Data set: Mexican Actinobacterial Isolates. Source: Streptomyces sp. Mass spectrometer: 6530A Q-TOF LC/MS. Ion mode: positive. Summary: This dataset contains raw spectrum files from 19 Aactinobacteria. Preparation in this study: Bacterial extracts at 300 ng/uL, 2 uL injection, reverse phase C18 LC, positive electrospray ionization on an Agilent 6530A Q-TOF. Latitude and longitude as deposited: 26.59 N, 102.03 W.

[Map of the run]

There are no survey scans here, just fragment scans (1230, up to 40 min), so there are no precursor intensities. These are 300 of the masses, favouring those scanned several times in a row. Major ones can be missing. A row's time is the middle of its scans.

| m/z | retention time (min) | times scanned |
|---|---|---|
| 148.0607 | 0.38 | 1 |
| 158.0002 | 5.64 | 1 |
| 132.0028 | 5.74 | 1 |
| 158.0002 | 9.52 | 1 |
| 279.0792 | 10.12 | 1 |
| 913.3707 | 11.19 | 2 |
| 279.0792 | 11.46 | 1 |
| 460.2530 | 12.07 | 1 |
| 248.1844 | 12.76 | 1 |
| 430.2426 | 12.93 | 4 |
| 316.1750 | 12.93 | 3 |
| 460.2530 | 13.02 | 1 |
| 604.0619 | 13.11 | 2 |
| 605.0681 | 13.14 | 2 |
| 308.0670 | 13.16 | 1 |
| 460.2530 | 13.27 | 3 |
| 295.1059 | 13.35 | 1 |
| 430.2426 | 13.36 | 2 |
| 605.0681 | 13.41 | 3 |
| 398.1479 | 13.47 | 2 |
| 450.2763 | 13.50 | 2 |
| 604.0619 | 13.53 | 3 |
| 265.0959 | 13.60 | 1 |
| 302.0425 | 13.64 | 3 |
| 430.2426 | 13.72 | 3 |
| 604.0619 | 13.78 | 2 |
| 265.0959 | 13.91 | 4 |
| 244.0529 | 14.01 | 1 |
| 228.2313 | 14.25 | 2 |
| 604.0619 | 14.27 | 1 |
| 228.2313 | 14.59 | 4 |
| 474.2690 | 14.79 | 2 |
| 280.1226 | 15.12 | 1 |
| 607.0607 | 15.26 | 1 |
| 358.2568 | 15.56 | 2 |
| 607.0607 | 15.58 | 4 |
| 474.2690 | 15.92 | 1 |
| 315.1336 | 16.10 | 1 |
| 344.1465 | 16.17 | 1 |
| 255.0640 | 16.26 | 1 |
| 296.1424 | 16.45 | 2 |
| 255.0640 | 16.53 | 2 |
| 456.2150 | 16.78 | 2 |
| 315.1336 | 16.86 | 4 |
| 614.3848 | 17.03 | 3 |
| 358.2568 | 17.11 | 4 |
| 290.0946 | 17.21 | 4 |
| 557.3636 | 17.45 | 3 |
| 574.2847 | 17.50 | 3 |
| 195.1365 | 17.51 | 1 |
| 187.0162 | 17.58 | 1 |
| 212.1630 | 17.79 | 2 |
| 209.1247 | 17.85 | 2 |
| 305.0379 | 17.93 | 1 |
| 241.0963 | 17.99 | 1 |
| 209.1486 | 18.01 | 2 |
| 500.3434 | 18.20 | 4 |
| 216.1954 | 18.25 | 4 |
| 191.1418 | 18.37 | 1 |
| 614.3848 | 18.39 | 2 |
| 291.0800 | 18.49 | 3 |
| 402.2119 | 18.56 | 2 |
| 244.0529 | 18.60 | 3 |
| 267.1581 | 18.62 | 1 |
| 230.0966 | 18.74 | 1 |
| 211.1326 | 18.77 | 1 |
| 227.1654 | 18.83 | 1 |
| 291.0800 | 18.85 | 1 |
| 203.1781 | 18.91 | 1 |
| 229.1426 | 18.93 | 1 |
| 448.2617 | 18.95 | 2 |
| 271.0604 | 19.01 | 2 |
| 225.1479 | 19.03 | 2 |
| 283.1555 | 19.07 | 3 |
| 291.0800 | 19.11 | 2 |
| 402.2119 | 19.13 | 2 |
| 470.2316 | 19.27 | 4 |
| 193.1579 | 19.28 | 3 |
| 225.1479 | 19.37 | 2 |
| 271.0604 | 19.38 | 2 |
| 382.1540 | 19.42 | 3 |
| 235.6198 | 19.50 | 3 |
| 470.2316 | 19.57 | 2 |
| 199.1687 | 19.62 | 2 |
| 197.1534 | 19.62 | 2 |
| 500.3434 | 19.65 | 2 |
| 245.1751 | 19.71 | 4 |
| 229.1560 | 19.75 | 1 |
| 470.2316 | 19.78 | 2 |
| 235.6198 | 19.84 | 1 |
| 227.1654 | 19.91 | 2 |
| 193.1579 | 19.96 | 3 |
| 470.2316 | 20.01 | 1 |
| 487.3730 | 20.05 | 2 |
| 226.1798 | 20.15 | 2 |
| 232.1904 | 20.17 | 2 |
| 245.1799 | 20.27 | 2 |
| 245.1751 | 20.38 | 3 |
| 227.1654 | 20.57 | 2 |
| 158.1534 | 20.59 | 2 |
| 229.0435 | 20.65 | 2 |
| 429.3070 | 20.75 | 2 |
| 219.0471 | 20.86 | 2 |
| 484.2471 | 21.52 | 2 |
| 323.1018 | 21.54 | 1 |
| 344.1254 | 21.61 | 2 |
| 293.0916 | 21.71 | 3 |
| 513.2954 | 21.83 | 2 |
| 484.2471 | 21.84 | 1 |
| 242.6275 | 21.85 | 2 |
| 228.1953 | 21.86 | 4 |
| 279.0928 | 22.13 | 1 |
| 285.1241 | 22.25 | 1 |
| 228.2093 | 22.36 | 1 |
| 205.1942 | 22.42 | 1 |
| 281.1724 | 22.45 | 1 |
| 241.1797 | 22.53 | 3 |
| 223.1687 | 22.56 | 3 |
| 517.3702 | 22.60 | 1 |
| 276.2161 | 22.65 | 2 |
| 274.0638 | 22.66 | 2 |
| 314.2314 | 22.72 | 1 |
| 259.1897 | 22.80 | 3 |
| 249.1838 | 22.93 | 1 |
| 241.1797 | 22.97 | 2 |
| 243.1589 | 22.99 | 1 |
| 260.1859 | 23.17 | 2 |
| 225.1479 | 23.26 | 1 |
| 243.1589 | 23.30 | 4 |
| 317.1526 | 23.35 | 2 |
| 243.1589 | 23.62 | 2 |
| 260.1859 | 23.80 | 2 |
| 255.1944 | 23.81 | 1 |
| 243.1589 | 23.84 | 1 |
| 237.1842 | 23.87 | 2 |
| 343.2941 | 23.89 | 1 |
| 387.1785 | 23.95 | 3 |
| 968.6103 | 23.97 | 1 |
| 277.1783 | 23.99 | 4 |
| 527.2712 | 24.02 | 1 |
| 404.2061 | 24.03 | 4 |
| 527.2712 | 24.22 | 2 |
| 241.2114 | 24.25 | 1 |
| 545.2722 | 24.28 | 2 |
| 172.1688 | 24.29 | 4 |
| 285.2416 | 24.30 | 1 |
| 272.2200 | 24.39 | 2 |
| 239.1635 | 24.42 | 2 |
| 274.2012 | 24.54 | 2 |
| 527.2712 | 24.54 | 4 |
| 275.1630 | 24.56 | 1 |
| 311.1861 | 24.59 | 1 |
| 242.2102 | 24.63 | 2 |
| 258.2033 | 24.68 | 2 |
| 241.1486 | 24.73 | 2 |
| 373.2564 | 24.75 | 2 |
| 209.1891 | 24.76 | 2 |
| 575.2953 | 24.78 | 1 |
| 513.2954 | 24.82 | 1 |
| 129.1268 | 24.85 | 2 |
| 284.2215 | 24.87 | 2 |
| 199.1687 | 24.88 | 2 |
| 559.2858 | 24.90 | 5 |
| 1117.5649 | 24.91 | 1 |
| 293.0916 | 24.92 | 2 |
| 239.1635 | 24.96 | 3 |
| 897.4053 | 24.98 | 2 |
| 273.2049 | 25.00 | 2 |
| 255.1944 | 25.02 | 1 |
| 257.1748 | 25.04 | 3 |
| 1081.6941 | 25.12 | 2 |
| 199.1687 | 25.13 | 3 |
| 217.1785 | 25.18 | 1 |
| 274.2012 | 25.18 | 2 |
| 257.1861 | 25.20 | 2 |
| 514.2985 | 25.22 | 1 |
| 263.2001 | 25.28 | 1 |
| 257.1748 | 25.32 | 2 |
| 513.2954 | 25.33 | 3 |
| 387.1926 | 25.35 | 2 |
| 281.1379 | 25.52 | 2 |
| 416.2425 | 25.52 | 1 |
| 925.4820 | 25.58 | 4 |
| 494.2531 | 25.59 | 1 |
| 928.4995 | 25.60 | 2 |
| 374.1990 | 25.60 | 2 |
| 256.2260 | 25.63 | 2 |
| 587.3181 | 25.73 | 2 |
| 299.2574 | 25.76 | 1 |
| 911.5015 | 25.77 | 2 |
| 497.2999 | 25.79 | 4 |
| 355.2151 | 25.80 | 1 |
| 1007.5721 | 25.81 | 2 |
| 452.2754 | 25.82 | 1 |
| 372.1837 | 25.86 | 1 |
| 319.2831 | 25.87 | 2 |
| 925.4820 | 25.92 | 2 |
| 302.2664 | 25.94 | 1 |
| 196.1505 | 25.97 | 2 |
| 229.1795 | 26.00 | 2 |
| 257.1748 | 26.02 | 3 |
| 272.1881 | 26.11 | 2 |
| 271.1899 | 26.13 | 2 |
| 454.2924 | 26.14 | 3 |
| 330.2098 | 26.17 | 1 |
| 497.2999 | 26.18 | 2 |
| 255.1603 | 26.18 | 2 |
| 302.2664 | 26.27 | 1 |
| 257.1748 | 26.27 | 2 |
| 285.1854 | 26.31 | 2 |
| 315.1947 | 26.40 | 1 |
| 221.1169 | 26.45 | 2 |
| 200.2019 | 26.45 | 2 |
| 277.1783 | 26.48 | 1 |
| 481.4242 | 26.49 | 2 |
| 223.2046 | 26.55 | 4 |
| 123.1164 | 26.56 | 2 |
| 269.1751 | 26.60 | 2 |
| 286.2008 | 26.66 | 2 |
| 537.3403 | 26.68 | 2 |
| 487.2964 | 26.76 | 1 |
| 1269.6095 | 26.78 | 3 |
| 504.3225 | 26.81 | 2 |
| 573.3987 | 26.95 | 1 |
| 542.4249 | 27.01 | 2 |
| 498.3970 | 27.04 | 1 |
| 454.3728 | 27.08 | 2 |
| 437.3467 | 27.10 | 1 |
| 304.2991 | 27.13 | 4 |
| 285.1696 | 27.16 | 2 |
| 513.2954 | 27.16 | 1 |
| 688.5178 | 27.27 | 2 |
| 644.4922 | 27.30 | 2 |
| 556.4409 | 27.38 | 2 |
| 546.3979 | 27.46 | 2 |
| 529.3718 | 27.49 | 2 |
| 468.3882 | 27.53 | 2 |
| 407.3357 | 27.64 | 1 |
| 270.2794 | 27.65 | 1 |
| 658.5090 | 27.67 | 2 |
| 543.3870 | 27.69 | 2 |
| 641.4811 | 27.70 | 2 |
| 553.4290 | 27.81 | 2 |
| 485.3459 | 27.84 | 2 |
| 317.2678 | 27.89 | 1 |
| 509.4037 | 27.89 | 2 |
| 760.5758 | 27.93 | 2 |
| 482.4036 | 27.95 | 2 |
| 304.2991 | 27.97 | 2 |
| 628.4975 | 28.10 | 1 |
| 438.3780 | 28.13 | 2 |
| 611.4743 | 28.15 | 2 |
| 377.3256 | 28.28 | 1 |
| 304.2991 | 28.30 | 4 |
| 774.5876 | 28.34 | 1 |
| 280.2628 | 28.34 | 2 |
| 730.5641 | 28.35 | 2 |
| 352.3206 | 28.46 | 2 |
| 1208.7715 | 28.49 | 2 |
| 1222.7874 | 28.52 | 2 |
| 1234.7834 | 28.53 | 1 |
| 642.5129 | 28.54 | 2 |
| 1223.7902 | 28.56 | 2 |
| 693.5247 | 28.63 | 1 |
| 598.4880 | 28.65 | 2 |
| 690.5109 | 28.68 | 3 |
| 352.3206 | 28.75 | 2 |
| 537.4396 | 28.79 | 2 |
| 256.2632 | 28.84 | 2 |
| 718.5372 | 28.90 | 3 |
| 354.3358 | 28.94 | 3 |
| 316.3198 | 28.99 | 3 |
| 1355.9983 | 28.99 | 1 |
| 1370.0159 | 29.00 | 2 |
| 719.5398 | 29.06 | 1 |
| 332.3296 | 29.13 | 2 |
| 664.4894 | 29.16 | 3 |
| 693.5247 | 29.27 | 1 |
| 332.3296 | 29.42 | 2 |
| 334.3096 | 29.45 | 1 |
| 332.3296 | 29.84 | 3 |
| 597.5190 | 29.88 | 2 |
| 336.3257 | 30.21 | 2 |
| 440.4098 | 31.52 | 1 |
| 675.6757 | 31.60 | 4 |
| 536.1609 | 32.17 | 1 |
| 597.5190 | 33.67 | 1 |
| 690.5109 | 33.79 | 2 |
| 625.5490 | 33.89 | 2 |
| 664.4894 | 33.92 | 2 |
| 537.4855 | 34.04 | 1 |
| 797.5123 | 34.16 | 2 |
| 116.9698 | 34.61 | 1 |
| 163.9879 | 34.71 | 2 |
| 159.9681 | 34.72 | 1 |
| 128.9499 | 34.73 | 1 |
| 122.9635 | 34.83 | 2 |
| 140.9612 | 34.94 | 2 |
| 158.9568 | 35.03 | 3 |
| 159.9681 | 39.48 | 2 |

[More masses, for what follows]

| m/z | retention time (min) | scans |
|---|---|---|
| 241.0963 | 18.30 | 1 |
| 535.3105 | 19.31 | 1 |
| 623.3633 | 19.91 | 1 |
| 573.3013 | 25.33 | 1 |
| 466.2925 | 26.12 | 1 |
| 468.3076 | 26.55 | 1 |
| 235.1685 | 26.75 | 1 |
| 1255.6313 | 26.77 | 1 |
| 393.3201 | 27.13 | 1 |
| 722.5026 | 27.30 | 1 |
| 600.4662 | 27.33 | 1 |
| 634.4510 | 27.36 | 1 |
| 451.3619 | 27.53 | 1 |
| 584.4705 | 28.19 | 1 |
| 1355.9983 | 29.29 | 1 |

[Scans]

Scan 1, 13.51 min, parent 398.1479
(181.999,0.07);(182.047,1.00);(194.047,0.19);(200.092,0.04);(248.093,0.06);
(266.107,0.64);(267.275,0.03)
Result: [M+H]+ of C16H23N5O5S; best candidate, uncertain: 2-Methylthioribosyl-trans-zeatin, CSc1nc(NCC=C(C)CO)c2ncn(C3OC(CO)C(O)C3O)c2n1. Estimated probability 0.69.
Peak formulas, by exact mass:
  266.107: C11H16N5OS+
Ranked candidates for C16H23N5O5S [M+H]+:
  69% 2-Methylthioribosyl-trans-zeatin, CSc1nc(NCC=C(C)CO)c2ncn(C3OC(CO)C(O)C3O)c2n1
  31% something else

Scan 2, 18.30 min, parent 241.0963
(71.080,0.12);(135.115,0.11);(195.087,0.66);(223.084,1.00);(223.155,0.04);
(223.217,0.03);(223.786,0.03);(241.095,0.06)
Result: Tentatively O=C(O)CCc1nccc2c1[nH]c1ccccc12 or a related isomer (C14H12N2O2, [M+H]+). This scan alone may not settle the call. Estimated probability 0.68.
Peak formulas, by exact mass:
  241.095: C14H13N2O2+ (precursor)
  223.084: C14H11N2O+
Ranked candidates for C14H12N2O2 [M+H]+:
  42% O=C(O)CCc1nccc2c1[nH]c1ccccc12
  7% 1-[3-(hydroxymethyl)-9H-pyrido[3,4-b]indol-1-yl]ethanone, CC(=O)c1nc(CO)cc2c1[nH]c1ccccc12
  3% 3-(5H-pyrido[4,3-b]indol-6-yl)propanoic acid, O=C(O)CCc1cccc2c1[nH]c1ccncc12
  48% something else

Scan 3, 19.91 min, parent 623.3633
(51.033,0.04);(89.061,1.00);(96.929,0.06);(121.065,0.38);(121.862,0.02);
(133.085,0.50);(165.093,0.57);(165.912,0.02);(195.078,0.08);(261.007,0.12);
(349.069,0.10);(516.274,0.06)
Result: [M+H]+ of C30H54O13; best candidate, uncertain: OCCOCCOCCOCCOCCOCCOCCOCCOCCOCCOCCOCCOc1ccccc1. Estimated probability 0.69.
Peak formulas, by exact mass:
  195.078: C14H11O+
  133.085: C6H13O3+
  121.065: C8H9O+
  89.061: C4H9O2+
Ranked candidates for C30H54O13 [M+H]+:
  69% OCCOCCOCCOCCOCCOCCOCCOCCOCCOCCOCCOCCOc1ccccc1
  31% something else

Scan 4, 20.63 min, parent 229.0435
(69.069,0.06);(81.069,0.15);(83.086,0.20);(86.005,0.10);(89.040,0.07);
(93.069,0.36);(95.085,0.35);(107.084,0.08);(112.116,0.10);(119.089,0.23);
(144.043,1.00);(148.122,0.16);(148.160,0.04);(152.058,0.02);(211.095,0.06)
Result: Likely Indothiazinone, O=C(c1nccs1)c1c[nH]c2ccccc12 (C12H8N2OS, [M+H]+).

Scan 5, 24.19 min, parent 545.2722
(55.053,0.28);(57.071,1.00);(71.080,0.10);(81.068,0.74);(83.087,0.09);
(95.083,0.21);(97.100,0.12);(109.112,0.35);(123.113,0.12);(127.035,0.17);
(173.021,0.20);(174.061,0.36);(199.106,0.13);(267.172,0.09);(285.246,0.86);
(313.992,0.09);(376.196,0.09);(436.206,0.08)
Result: Tentatively the lipid LPI 14:0 (C23H45O12P, [M+H]+). This scan alone may not settle the call. Estimated probability 0.64.
Peak formulas, by exact mass:
  173.021: C3H10O6P+
  97.100: C7H13+
  83.087: C6H11+
  81.068: C6H9+
  57.071: C4H9+
  55.053: C4H7+

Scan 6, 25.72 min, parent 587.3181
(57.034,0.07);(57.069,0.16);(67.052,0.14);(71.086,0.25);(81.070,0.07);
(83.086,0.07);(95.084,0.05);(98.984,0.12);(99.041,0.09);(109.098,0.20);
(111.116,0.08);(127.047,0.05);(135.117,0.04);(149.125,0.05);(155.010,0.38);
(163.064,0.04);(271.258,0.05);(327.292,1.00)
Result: Probably LPI 17:0, C26H51O12P, as [M+H]+. Estimated probability 0.81.
Peak formulas, by exact mass:
  327.292: C20H39O3+
  155.010: C3H8O5P+
  111.116: C8H15+
  98.984: H4O4P+
  95.084: C7H11+
  83.086: C6H11+
  81.070: C6H9+
  71.086: C5H11+
  57.069: C4H9+
  57.034: C3H5O+

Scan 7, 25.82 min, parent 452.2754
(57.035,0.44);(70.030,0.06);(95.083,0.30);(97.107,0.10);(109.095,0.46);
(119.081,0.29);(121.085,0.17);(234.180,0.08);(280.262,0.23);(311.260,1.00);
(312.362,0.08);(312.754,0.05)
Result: [M+H]+ of LPE 16:1, C21H42NO7P (rule-based lipid annotation). Double-bond position and branching are not determined.
Peak formulas, by exact mass:
  311.260: C19H35O3+
  280.262: C18H34NO+
  121.085: C5H13O3+
  70.030: C3H4NO+
  57.035: C3H5O+

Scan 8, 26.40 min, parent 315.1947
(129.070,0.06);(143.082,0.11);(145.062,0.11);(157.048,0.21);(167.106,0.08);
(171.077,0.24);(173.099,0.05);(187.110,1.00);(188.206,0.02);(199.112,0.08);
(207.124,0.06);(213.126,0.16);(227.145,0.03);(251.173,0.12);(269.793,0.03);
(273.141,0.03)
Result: [M+H]+ of C20H26O3; probably CC(C)c1ccc2c(c1)C(=O)CC1C(C)(C(=O)O)CCCC21C or a near isomer. This scan alone may not settle the call. Estimated probability 0.90.
Peak formulas, by exact mass:
  213.126: C15H17O+
  199.112: C14H15O+
  187.110: C13H15O+
  167.106: C10H15O2+
  129.070: C10H9+
Ranked candidates for C20H26O3 [M+H]+:
  27% CC(C)c1ccc2c(c1)C(=O)CC1C(C)(C(=O)O)CCCC21C
  10% CC(C)c1ccc2c(c1)C(=O)CC1C(C)(OC=O)CCCC21C
  5% C=CCOc1ccc2c(c1)C1(C)CCCC(C)(C(=O)O)C1CC2
  58% something else

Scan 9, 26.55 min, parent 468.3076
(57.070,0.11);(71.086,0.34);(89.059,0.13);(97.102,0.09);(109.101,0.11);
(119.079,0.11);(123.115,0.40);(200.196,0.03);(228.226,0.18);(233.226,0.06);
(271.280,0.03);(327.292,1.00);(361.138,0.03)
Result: LPE 17:0, C22H46NO7P, [M+H]+; lysophosphatidylethanolamine by its class-specific fragments.
Peak formulas, by exact mass:
  327.292: C20H39O3+
  233.226: C17H29+
  123.115: C9H15+
  109.101: C8H13+
  97.102: C7H13+
  89.059: C4H9O2+
  71.086: C5H11+
  57.070: C4H9+

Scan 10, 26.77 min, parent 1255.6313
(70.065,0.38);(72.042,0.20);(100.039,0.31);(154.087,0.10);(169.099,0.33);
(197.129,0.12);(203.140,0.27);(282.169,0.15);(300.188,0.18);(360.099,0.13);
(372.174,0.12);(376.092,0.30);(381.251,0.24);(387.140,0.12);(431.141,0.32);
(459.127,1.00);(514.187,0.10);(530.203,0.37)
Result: Tentatively Cc1c2oc3c(C)ccc(C(=O)NC4C(=O)NC(C(C)C)C(=O)N5CCCC5C(=O)N(C)CC(=O)N(C)C(C(C)C)C(=O)OC4C)c3nc-2c(C(=O)NC2C(=O)CC2OC(=O)C(C(C)C)N(C)C(=O)CN(C)C(=O)C2CCCN2C(=O)C(N)C(C)C)c(N)c1=O or a related isomer (C62H86N12O16, [M+H]+). Estimated probability 0.52.
Peak formulas, by exact mass:
  197.129: C10H17N2O2+
  169.099: C13H13+
  154.087: C8H12NO2+
  100.039: C4H6NO2+
  70.065: C4H8N+

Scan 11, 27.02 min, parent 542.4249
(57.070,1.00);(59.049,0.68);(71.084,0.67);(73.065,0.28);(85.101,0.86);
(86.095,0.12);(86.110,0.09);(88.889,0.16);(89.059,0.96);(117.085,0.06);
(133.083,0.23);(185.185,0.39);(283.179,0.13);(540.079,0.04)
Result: Tentatively CCCCCCCCCCCOCCOCCOCCOCCOCCOCCOCCOCCO or a related isomer (C27H56O9, [M+NH4]+). Estimated probability 0.54.
Peak formulas, by exact mass:
  89.059: C4H9O2+
  85.101: C6H13+
  73.065: C4H9O+
  71.084: C5H11+
  59.049: C3H7O+
  57.070: C4H9+

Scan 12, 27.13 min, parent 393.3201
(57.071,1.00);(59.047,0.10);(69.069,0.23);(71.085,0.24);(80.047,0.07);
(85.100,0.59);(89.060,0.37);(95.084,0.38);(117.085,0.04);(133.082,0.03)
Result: Tentatively 2-[2-[2-[2-(2-undecoxyethoxy)ethoxy]ethoxy]ethoxy]ethanol, CCCCCCCCCCCOCCOCCOCCOCCOCCO or a related isomer (C21H44O6, [M+H]+). Estimated probability 0.63. Likely class: Organooxygen compounds.
Peak formulas, by exact mass:
  95.084: C7H11+
  85.100: C6H13+
  71.085: C5H11+
  69.069: C5H9+
  57.071: C4H9+

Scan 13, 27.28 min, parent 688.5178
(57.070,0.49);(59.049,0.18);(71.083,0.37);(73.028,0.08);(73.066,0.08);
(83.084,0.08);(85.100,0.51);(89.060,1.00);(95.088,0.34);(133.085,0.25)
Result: Tentatively CCCCCCCCCCCCOCCOCCOCCOCCOCCOCCOCCOCCOCCOCCOCCO or a related isomer (C34H70O12, [M+NH4]+). Estimated probability 0.55.
Peak formulas, by exact mass:
  133.085: C6H13O3+
  89.060: C4H9O2+
  85.100: C6H13+
  83.084: C6H11+
  73.066: C4H9O+
  73.028: C3H5O2+
  59.049: C3H7O+
  57.070: C4H9+

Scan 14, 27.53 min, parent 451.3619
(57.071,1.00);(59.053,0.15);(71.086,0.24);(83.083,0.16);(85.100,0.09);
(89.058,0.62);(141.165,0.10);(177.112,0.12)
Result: Tentatively Hexaethylene glycol monododecyl ether, CCCCCCCCCCCCOCCOCCOCCOCCOCCOCCO or a related isomer (C24H50O7, [M+H]+). Estimated probability 0.52.
Peak formulas, by exact mass:
  141.165: C10H21+
  85.100: C6H13+
  71.086: C5H11+
  57.071: C4H9+

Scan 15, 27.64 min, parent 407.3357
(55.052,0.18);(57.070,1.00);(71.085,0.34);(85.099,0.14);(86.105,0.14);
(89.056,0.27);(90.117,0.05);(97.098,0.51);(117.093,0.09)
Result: Tentatively Laureth-5, CCCCCCCCCCCCOCCOCCOCCOCCOCCO or a related isomer (C22H46O6, [M+H]+). Estimated probability 0.51.
Peak formulas, by exact mass:
  71.085: C5H11+
  57.070: C4H9+

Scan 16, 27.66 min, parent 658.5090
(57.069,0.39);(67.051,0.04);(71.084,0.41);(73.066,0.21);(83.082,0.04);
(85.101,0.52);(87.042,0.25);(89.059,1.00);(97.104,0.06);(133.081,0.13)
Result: Tentatively C13-Alcohol-10-ethoxylate, CCCCCCCCCCCCCOCCOCCOCCOCCOCCOCCOCCOCCOCCOCCO or a related isomer (C33H68O11, [M+NH4]+). Estimated probability 0.52.
Peak formulas, by exact mass:
  89.059: C4H9O2+
  85.101: C6H13+
  73.066: C4H9O+
  71.084: C5H11+
  57.069: C4H9+
Ranked candidates for C33H68O11 [M+NH4]+:
  38% C13-Alcohol-10-ethoxylate, CCCCCCCCCCCCCOCCOCCOCCOCCOCCOCCOCCOCCOCCOCCO
  4% CC(C)CCCCCCCCCCOCCOCCOCCOCCOCCOCCOCCOCCOCCOCCO
  58% something else

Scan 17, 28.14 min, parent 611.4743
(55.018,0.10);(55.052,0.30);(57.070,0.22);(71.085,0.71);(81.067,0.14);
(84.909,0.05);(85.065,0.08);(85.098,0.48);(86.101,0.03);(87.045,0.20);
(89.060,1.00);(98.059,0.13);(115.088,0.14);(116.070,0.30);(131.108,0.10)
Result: [M+H]+ of C32H66O10; probably CCCCCCCCCCCCCCOCCOCCOCCOCCOCCOCCOCCOCCOCCO or a near isomer. Estimated probability 0.72.
Peak formulas, by exact mass:
  131.108: C7H15O2+
  89.060: C4H9O2+
  87.045: C4H7O2+
  85.065: C5H9O+
  71.085: C5H11+
  57.070: C4H9+
  55.052: C4H7+
  55.018: C3H3O+

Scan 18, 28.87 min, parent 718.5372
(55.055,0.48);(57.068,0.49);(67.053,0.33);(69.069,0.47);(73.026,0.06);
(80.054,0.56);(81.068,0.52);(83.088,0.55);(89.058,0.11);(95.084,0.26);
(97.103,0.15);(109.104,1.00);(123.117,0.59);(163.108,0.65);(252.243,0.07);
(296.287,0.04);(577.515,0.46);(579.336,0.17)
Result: Level 3: PE 34:1 | C39H76NO8P | [M+H]+. Only the total of carbons and double bonds is known.
Peak formulas, by exact mass:
  577.515: C37H69O4+
  123.117: C9H15+
  97.103: C7H13+
  95.084: C7H11+
  69.069: C5H9+
  67.053: C5H7+
  57.068: C4H9+
  55.055: C4H7+

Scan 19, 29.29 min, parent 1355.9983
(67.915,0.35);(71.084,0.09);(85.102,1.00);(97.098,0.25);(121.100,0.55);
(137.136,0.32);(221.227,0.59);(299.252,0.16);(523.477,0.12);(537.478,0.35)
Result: Probably PE 31:0, C36H72NO8P, as [2M+H]+. Another ion of the same compound would help confirm this. Estimated probability 0.88.
Peak formulas, by exact mass:
  221.227: C16H29+
  121.100: C9H13+
  85.102: C6H13+
  71.084: C5H11+

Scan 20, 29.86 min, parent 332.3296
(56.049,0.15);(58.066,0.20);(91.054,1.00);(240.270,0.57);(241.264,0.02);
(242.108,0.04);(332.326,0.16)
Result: Tentatively Benzyl-dimethyl-tetradecylammonium, CCCCCCCCCCCCCC[N+](C)(C)Cc1ccccc1 or a related isomer (C23H42N, [M]+). Estimated probability 0.69.
Peak formulas, by exact mass:
  240.270: C16H34N+
  91.054: C7H7+
  58.066: C3H8N+
  56.049: C3H6N+

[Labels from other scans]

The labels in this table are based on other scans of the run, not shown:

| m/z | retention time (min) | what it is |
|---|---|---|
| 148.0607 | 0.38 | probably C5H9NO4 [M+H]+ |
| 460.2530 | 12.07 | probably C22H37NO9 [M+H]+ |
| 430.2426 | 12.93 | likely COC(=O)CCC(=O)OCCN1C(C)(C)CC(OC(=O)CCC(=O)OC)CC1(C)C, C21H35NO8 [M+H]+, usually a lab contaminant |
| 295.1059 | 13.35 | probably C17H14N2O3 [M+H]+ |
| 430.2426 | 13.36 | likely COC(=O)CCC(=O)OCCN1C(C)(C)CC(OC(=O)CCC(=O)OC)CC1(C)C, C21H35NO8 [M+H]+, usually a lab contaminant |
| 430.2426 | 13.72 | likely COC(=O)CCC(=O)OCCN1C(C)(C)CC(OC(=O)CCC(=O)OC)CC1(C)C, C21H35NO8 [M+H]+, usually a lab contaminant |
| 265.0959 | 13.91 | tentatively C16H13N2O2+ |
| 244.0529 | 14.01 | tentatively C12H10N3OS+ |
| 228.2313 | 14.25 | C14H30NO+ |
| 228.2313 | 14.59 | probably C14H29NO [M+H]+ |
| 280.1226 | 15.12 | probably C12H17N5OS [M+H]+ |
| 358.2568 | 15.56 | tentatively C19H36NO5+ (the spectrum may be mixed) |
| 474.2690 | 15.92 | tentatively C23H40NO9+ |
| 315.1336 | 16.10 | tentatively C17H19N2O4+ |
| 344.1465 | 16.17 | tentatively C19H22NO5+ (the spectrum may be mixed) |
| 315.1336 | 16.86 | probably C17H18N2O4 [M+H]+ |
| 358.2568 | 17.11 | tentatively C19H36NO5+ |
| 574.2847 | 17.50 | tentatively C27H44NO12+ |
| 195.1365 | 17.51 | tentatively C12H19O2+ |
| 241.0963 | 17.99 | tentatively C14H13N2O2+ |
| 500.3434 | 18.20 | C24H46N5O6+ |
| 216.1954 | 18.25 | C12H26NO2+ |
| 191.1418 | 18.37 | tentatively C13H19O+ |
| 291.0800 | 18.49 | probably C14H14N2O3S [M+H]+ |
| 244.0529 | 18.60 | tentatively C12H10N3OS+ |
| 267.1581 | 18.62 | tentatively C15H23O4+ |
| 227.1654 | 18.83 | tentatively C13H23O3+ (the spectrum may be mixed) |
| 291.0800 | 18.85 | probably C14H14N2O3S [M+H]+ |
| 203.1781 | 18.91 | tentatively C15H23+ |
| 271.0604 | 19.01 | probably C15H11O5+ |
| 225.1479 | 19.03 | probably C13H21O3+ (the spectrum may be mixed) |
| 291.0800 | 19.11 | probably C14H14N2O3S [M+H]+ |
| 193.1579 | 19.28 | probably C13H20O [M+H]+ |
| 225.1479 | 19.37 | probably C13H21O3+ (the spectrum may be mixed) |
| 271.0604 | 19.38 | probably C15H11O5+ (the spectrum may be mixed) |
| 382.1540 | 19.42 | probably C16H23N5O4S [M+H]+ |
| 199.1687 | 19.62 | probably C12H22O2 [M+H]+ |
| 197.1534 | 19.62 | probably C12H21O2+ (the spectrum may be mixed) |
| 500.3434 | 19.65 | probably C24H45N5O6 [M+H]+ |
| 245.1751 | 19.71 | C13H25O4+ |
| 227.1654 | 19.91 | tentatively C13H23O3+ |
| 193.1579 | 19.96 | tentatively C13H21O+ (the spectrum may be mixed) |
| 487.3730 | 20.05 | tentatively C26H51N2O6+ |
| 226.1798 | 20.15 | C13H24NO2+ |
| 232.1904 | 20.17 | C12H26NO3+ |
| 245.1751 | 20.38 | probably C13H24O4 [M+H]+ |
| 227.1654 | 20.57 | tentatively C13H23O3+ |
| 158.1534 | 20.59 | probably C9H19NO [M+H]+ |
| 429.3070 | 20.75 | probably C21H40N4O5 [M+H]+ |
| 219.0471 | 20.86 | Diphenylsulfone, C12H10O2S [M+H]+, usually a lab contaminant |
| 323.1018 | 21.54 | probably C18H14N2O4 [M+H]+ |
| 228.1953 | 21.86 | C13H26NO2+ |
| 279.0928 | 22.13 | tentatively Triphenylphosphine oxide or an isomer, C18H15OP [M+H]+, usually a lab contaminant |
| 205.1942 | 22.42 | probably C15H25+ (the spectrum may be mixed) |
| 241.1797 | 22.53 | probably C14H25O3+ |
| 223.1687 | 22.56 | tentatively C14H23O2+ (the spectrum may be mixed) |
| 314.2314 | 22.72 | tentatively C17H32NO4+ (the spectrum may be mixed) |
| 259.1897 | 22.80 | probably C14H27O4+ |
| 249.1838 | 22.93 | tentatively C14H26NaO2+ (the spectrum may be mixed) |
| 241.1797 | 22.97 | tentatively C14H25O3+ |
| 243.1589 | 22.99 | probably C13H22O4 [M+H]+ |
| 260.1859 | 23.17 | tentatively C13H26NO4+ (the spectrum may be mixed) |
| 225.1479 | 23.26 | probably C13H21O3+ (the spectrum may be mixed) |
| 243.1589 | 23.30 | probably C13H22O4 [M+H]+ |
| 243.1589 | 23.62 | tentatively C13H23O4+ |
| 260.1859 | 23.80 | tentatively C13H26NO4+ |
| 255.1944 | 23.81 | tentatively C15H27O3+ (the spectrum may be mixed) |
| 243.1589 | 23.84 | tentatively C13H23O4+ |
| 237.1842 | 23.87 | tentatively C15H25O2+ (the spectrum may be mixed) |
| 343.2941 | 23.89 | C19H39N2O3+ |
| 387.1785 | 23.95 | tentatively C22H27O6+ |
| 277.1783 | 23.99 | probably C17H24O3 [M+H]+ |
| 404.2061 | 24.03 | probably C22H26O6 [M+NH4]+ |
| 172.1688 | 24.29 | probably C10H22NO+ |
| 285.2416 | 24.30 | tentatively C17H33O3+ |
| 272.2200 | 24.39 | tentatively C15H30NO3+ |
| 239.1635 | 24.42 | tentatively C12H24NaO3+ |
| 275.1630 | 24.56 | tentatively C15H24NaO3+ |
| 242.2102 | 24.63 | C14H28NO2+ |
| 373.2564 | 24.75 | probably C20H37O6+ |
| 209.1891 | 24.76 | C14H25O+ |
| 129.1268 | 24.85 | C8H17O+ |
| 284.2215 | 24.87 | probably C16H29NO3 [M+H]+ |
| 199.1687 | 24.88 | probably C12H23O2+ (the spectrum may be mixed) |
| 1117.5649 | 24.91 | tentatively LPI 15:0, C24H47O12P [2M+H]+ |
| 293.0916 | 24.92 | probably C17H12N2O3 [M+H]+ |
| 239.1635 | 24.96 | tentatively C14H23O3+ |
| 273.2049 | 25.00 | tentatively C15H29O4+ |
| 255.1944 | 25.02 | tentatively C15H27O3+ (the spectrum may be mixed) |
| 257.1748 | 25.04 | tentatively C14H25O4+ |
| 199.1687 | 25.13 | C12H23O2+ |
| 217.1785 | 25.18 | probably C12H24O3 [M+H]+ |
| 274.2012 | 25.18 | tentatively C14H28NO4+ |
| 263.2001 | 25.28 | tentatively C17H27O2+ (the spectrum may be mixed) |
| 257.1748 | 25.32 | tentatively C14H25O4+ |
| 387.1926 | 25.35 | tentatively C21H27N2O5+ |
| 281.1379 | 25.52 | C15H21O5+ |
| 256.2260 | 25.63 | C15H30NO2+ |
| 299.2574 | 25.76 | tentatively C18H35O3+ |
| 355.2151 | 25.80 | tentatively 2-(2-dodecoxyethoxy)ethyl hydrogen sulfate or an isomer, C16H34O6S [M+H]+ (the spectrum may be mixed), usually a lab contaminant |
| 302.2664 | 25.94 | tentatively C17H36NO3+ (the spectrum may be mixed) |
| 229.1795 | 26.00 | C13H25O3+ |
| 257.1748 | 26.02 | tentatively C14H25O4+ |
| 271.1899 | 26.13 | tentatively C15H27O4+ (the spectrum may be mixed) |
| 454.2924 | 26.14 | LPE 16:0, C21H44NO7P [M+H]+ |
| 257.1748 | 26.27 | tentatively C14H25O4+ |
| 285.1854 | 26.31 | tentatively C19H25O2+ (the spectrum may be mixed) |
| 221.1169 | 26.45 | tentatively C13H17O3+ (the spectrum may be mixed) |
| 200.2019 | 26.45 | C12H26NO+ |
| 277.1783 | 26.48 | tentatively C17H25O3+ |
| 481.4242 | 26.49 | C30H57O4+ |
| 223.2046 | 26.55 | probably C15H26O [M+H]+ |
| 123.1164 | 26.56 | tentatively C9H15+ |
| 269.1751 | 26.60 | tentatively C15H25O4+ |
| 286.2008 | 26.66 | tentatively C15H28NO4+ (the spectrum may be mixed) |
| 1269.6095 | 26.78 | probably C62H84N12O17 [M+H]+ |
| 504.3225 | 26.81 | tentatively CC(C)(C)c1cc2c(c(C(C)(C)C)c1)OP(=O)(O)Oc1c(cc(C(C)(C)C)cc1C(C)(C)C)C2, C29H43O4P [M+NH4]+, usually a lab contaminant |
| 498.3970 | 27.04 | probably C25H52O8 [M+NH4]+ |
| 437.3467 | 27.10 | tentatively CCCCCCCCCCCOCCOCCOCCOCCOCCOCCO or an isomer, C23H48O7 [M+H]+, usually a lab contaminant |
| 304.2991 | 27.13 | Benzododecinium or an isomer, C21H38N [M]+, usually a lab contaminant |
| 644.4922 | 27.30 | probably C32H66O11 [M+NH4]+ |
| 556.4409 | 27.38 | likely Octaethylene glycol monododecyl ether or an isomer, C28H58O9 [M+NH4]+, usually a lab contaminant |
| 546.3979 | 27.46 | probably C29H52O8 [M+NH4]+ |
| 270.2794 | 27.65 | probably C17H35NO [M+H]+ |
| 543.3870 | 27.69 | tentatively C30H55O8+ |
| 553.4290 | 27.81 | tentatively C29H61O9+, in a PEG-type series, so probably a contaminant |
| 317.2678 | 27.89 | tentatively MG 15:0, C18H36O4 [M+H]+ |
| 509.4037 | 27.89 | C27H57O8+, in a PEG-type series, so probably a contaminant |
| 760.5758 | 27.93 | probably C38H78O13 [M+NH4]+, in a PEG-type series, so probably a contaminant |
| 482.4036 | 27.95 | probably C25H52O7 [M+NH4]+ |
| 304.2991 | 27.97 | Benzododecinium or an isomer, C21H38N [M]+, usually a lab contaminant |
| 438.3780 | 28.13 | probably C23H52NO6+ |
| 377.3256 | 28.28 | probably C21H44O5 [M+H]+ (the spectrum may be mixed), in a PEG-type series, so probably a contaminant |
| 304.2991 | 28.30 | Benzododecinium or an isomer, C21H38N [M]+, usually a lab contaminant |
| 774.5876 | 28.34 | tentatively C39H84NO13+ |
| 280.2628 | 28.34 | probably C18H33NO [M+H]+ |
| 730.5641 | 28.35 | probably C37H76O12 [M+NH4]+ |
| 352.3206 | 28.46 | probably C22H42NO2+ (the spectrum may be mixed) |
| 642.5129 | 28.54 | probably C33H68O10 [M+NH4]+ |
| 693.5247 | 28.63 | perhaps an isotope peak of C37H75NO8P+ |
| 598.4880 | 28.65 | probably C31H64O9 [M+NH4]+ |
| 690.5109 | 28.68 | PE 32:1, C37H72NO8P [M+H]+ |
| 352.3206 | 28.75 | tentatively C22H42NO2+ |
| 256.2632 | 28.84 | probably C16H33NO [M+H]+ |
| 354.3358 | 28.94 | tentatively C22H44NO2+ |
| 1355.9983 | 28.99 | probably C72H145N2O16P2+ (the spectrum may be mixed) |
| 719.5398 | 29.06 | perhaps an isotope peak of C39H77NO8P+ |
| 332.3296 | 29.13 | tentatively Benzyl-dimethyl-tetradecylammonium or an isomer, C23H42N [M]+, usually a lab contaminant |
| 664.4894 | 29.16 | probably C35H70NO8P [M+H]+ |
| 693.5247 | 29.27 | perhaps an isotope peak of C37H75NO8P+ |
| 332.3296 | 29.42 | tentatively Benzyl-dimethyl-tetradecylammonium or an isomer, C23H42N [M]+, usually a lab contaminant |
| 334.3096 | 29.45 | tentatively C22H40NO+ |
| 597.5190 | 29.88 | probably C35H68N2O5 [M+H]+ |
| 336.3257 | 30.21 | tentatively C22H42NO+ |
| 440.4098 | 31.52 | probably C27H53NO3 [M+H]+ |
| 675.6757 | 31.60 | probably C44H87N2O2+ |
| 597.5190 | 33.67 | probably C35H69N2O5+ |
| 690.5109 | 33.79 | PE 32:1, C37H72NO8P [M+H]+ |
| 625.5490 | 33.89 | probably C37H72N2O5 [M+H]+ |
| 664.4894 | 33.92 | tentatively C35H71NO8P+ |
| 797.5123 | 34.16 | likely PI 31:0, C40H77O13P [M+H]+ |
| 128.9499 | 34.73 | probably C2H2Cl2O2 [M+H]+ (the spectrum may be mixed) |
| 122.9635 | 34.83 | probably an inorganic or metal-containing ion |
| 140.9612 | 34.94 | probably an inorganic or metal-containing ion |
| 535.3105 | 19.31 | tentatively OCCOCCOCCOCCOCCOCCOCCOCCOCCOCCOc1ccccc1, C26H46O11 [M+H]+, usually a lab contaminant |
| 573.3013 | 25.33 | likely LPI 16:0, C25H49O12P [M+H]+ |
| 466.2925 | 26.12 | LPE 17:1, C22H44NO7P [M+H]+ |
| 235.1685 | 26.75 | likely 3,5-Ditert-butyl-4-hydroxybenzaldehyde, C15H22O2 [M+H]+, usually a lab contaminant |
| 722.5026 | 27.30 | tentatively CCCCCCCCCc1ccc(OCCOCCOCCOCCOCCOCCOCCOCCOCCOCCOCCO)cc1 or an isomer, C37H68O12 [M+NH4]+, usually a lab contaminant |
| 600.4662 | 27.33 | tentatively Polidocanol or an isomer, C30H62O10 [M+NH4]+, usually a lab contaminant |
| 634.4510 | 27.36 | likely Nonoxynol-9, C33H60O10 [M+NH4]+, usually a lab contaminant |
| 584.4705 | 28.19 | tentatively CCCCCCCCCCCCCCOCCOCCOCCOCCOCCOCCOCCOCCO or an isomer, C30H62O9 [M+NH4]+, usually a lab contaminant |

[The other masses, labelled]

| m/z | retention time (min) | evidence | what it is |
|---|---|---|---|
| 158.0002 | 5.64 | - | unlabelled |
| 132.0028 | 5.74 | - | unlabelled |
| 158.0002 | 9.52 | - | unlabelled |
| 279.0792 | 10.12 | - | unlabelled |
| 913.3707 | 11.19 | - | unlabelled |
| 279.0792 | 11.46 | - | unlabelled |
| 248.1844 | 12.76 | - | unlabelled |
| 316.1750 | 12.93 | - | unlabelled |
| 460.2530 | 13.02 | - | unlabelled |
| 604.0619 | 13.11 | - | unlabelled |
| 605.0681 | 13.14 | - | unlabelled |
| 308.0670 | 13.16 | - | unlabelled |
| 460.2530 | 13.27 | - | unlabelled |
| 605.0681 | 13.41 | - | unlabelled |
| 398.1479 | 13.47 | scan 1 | tentatively 2-Methylthioribosyl-trans-zeatin, C16H23N5O5S [M+H]+ |
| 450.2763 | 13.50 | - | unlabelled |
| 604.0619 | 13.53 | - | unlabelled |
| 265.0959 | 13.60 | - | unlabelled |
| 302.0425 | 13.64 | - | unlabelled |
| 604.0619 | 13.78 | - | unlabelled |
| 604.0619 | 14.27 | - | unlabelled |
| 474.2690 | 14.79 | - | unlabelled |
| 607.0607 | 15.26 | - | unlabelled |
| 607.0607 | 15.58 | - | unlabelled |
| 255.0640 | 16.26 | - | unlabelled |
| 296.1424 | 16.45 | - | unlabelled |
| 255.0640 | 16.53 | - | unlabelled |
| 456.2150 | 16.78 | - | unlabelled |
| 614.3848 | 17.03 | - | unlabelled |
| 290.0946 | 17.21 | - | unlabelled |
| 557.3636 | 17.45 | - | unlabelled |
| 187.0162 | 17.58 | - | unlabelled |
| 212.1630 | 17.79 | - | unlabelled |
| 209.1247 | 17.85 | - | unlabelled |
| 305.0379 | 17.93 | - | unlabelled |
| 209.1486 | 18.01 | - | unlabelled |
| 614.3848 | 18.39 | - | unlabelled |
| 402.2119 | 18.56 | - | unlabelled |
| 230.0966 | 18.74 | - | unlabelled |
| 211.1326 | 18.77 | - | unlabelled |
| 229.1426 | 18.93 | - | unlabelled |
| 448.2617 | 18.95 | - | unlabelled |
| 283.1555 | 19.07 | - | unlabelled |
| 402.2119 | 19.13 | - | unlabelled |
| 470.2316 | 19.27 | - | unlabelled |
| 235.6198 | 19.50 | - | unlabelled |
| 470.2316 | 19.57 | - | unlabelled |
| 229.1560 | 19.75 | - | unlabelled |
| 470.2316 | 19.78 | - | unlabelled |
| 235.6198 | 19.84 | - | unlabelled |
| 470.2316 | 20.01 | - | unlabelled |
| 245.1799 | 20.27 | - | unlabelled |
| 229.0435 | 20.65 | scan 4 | likely Indothiazinone, C12H8N2OS [M+H]+ |
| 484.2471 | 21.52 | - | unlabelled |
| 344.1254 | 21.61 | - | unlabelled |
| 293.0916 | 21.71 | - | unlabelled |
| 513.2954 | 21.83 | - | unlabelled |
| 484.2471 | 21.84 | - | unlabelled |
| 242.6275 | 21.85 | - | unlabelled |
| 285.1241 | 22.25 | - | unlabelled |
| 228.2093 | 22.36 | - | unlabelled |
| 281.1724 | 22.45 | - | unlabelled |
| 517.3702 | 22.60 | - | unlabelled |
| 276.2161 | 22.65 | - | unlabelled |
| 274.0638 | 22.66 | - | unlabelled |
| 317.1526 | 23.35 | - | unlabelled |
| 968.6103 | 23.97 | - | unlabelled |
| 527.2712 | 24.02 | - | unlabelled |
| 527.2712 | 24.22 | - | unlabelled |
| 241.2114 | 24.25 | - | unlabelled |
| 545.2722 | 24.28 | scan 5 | tentatively LPI 14:0, C23H45O12P [M+H]+ |
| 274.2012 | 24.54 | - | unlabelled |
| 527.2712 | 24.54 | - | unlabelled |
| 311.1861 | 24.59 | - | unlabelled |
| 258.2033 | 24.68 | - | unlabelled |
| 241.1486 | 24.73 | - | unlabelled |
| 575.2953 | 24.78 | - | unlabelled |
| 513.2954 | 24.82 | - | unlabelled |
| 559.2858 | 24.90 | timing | probably [M+H]+ of the molecule that gives 1117.5649 (tentatively LPI 15:0) |
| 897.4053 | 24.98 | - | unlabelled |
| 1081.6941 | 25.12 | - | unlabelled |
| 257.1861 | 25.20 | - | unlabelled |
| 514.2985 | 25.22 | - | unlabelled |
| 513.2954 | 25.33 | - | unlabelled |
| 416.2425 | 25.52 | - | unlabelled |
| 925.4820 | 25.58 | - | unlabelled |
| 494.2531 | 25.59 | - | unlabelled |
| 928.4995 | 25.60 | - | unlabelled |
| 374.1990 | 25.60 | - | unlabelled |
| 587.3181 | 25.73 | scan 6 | likely LPI 17:0, C26H51O12P [M+H]+ |
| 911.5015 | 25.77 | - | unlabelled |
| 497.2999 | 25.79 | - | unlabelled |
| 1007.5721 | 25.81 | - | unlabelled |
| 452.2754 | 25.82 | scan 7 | LPE 16:1, C21H42NO7P [M+H]+ |
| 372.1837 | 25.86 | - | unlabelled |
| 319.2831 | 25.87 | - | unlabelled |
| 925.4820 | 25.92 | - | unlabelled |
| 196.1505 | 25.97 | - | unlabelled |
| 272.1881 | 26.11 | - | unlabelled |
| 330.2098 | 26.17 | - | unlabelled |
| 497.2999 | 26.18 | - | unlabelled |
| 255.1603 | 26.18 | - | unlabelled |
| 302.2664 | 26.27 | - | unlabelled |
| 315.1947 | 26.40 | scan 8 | likely CC(C)c1ccc2c(c1)C(=O)CC1C(C)(C(=O)O)CCCC21C or an isomer, C20H26O3 [M+H]+ |
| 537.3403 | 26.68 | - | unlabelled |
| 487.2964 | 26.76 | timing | probably [M+H]+ of the molecule that gives 504.3225 (C29H43O4P), usually a lab contaminant |
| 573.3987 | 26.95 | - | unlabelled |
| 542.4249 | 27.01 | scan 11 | tentatively CCCCCCCCCCCOCCOCCOCCOCCOCCOCCOCCOCCO or an isomer, C27H56O9 [M+NH4]+, usually a lab contaminant |
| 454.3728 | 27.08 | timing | probably [M+NH4]+ of the molecule that gives 437.3467 (tentatively CCCCCCCCCCCOCCOCCOCCOCCOCCOCCO or an isomer), usually a lab contaminant |
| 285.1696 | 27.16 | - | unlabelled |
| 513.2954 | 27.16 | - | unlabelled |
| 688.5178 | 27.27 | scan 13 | tentatively CCCCCCCCCCCCOCCOCCOCCOCCOCCOCCOCCOCCOCCOCCOCCO or an isomer, C34H70O12 [M+NH4]+, usually a lab contaminant |
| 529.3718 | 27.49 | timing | probably [M+H]+ of the molecule that gives 546.3979 (C29H52O8) |
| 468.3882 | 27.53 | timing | probably [M+NH4]+ of the molecule that gives 451.3619 (tentatively Hexaethylene glycol monododecyl ether or an isomer), usually a lab contaminant |
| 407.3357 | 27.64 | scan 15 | tentatively Laureth-5 or an isomer, C22H46O6 [M+H]+, usually a lab contaminant |
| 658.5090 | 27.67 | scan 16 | tentatively C13-Alcohol-10-ethoxylate or an isomer, C33H68O11 [M+NH4]+, usually a lab contaminant |
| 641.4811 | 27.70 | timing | probably [M+H]+ of the molecule that gives 658.5090 (tentatively C13-Alcohol-10-ethoxylate or an isomer), usually a lab contaminant |
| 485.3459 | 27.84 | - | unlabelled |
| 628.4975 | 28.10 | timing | probably [M+NH4]+ of the molecule that gives 611.4743 (likely CCCCCCCCCCCCCCOCCOCCOCCOCCOCCOCCOCCOCCOCCO or an isomer), usually a lab contaminant |
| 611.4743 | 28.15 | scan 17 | likely CCCCCCCCCCCCCCOCCOCCOCCOCCOCCOCCOCCOCCOCCO or an isomer, C32H66O10 [M+H]+, usually a lab contaminant |
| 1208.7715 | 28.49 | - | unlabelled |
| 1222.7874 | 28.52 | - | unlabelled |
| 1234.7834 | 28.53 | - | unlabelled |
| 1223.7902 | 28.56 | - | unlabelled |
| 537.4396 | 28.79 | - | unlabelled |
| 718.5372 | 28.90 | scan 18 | PE 34:1, C39H76NO8P [M+H]+ |
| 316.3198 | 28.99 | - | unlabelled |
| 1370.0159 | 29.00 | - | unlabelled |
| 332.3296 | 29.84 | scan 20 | tentatively Benzyl-dimethyl-tetradecylammonium or an isomer, C23H42N [M]+, usually a lab contaminant |
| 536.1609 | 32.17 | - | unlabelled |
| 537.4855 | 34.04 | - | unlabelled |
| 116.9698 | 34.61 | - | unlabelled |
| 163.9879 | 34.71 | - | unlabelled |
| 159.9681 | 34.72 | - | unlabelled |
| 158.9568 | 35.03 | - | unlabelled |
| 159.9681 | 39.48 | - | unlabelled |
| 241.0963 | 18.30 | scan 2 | tentatively O=C(O)CCc1nccc2c1[nH]c1ccccc12 or an isomer, C14H12N2O2 [M+H]+ |
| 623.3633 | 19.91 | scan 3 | tentatively OCCOCCOCCOCCOCCOCCOCCOCCOCCOCCOCCOCCOc1ccccc1, C30H54O13 [M+H]+, usually a lab contaminant |
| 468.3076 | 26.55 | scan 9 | LPE 17:0, C22H46NO7P [M+H]+ |
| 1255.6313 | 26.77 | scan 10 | tentatively Cc1c2oc3c(C)ccc(C(=O)NC4C(=O)NC(C(C)C)C(=O)N5CCCC5C(=O)N(C)CC(=O)N(C)C(C(C)C)C(=O)OC4C)c3nc-2c(C(=O)NC2C(=O)CC2OC(=O)C(C(C)C)N(C)C(=O)CN(C)C(=O)C2CCCN2C(=O)C(N)C(C)C)c(N)c1=O or an isomer, C62H86N12O16 [M+H]+ |
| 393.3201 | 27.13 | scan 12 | tentatively 2-[2-[2-[2-(2-undecoxyethoxy)ethoxy]ethoxy]ethoxy]ethanol or an isomer, C21H44O6 [M+H]+, usually a lab contaminant |
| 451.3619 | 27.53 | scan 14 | tentatively Hexaethylene glycol monododecyl ether or an isomer, C24H50O7 [M+H]+, usually a lab contaminant |
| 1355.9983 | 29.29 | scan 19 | likely PE 31:0, C36H72NO8P [2M+H]+ |

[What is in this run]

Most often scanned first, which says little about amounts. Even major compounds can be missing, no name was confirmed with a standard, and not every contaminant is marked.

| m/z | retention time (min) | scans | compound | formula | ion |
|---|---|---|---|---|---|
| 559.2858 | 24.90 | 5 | tentatively LPI 15:0 | C24H47O12P | probably [M+H]+ |
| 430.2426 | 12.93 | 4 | likely COC(=O)CCC(=O)OCCN1C(C)(C)CC(OC(=O)CCC(=O)OC)CC1(C)C, usually a lab contaminant | C21H35NO8 | [M+H]+ |
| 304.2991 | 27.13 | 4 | Benzododecinium or an isomer, usually a lab contaminant | C21H38N | [M]+ |
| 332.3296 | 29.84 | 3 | tentatively Benzyl-dimethyl-tetradecylammonium or an isomer, usually a lab contaminant | C23H42N | [M]+ |
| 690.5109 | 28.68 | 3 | PE 32:1 | C37H72NO8P | [M+H]+ |
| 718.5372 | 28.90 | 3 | PE 34:1 | C39H76NO8P | [M+H]+ |
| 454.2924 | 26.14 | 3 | LPE 16:0 | C21H44NO7P | [M+H]+ |
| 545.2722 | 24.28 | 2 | tentatively LPI 14:0 | C23H45O12P | [M+H]+ |
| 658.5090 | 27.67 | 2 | tentatively C13-Alcohol-10-ethoxylate or an isomer, usually a lab contaminant | C33H68O11 | [M+NH4]+ |
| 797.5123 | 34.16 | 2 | likely PI 31:0 | C40H77O13P | [M+H]+ |
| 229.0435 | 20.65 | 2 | likely Indothiazinone | C12H8N2OS | [M+H]+ |
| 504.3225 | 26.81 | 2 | tentatively CC(C)(C)c1cc2c(c(C(C)(C)C)c1)OP(=O)(O)Oc1c(cc(C(C)(C)C)cc1C(C)(C)C)C2, usually a lab contaminant | C29H43O4P | [M+NH4]+ |
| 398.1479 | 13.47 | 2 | tentatively 2-Methylthioribosyl-trans-zeatin | C16H23N5O5S | [M+H]+ |
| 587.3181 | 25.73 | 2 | likely LPI 17:0 | C26H51O12P | [M+H]+ |
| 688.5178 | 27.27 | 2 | tentatively CCCCCCCCCCCCOCCOCCOCCOCCOCCOCCOCCOCCOCCOCCOCCO or an isomer, usually a lab contaminant | C34H70O12 | [M+NH4]+ |
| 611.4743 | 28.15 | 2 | likely CCCCCCCCCCCCCCOCCOCCOCCOCCOCCOCCOCCOCCOCCO or an isomer, usually a lab contaminant | C32H66O10 | [M+H]+ |
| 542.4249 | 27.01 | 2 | tentatively CCCCCCCCCCCOCCOCCOCCOCCOCCOCCOCCOCCO or an isomer, usually a lab contaminant | C27H56O9 | [M+NH4]+ |
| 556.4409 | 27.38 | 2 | likely Octaethylene glycol monododecyl ether or an isomer, usually a lab contaminant | C28H58O9 | [M+NH4]+ |
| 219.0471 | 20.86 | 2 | Diphenylsulfone, usually a lab contaminant | C12H10O2S | [M+H]+ |
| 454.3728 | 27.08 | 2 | tentatively CCCCCCCCCCCOCCOCCOCCOCCOCCOCCO or an isomer, usually a lab contaminant | C23H48O7 | probably [M+NH4]+ |
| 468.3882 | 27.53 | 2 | tentatively Hexaethylene glycol monododecyl ether or an isomer, usually a lab contaminant | C24H50O7 | probably [M+NH4]+ |
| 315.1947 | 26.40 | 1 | likely CC(C)c1ccc2c(c1)C(=O)CC1C(C)(C(=O)O)CCCC21C or an isomer | C20H26O3 | [M+H]+ |
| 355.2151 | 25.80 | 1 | tentatively 2-(2-dodecoxyethoxy)ethyl hydrogen sulfate or an isomer (the spectrum may be mixed), usually a lab contaminant | C16H34O6S | [M+H]+ |
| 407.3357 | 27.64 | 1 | tentatively Laureth-5 or an isomer, usually a lab contaminant | C22H46O6 | [M+H]+ |
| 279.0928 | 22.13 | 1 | tentatively Triphenylphosphine oxide or an isomer, usually a lab contaminant | C18H15OP | [M+H]+ |
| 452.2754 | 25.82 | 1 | LPE 16:1 | C21H42NO7P | [M+H]+ |
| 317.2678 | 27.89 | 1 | tentatively MG 15:0 | C18H36O4 | [M+H]+ |
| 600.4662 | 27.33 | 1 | tentatively Polidocanol or an isomer, usually a lab contaminant | C30H62O10 | [M+NH4]+ |
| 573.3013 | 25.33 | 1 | likely LPI 16:0 | C25H49O12P | [M+H]+ |
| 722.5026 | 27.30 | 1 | tentatively CCCCCCCCCc1ccc(OCCOCCOCCOCCOCCOCCOCCOCCOCCOCCOCCO)cc1 or an isomer, usually a lab contaminant | C37H68O12 | [M+NH4]+ |
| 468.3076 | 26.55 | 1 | LPE 17:0 | C22H46NO7P | [M+H]+ |
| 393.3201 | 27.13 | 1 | tentatively 2-[2-[2-[2-(2-undecoxyethoxy)ethoxy]ethoxy]ethoxy]ethanol or an isomer, usually a lab contaminant | C21H44O6 | [M+H]+ |
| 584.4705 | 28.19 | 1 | tentatively CCCCCCCCCCCCCCOCCOCCOCCOCCOCCOCCOCCOCCO or an isomer, usually a lab contaminant | C30H62O9 | [M+NH4]+ |
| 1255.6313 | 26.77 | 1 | tentatively Cc1c2oc3c(C)ccc(C(=O)NC4C(=O)NC(C(C)C)C(=O)N5CCCC5C(=O)N(C)CC(=O)N(C)C(C(C)C)C(=O)OC4C)c3nc-2c(C(=O)NC2C(=O)CC2OC(=O)C(C(C)C)N(C)C(=O)CN(C)C(=O)C2CCCN2C(=O)C(N)C(C)C)c(N)c1=O or an isomer | C62H86N12O16 | [M+H]+ |
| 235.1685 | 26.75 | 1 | likely 3,5-Ditert-butyl-4-hydroxybenzaldehyde, usually a lab contaminant | C15H22O2 | [M+H]+ |
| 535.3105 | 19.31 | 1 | tentatively OCCOCCOCCOCCOCCOCCOCCOCCOCCOCCOc1ccccc1, usually a lab contaminant | C26H46O11 | [M+H]+ |
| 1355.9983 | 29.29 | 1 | likely PE 31:0 | C36H72NO8P | [2M+H]+ |
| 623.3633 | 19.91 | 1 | tentatively OCCOCCOCCOCCOCCOCCOCCOCCOCCOCCOCCOCCOc1ccccc1, usually a lab contaminant | C30H54O13 | [M+H]+ |
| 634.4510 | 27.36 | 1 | likely Nonoxynol-9, usually a lab contaminant | C33H60O10 | [M+NH4]+ |
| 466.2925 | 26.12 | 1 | LPE 17:1 | C22H44NO7P | [M+H]+ |
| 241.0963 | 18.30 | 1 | tentatively O=C(O)CCc1nccc2c1[nH]c1ccccc12 or an isomer | C14H12N2O2 | [M+H]+ |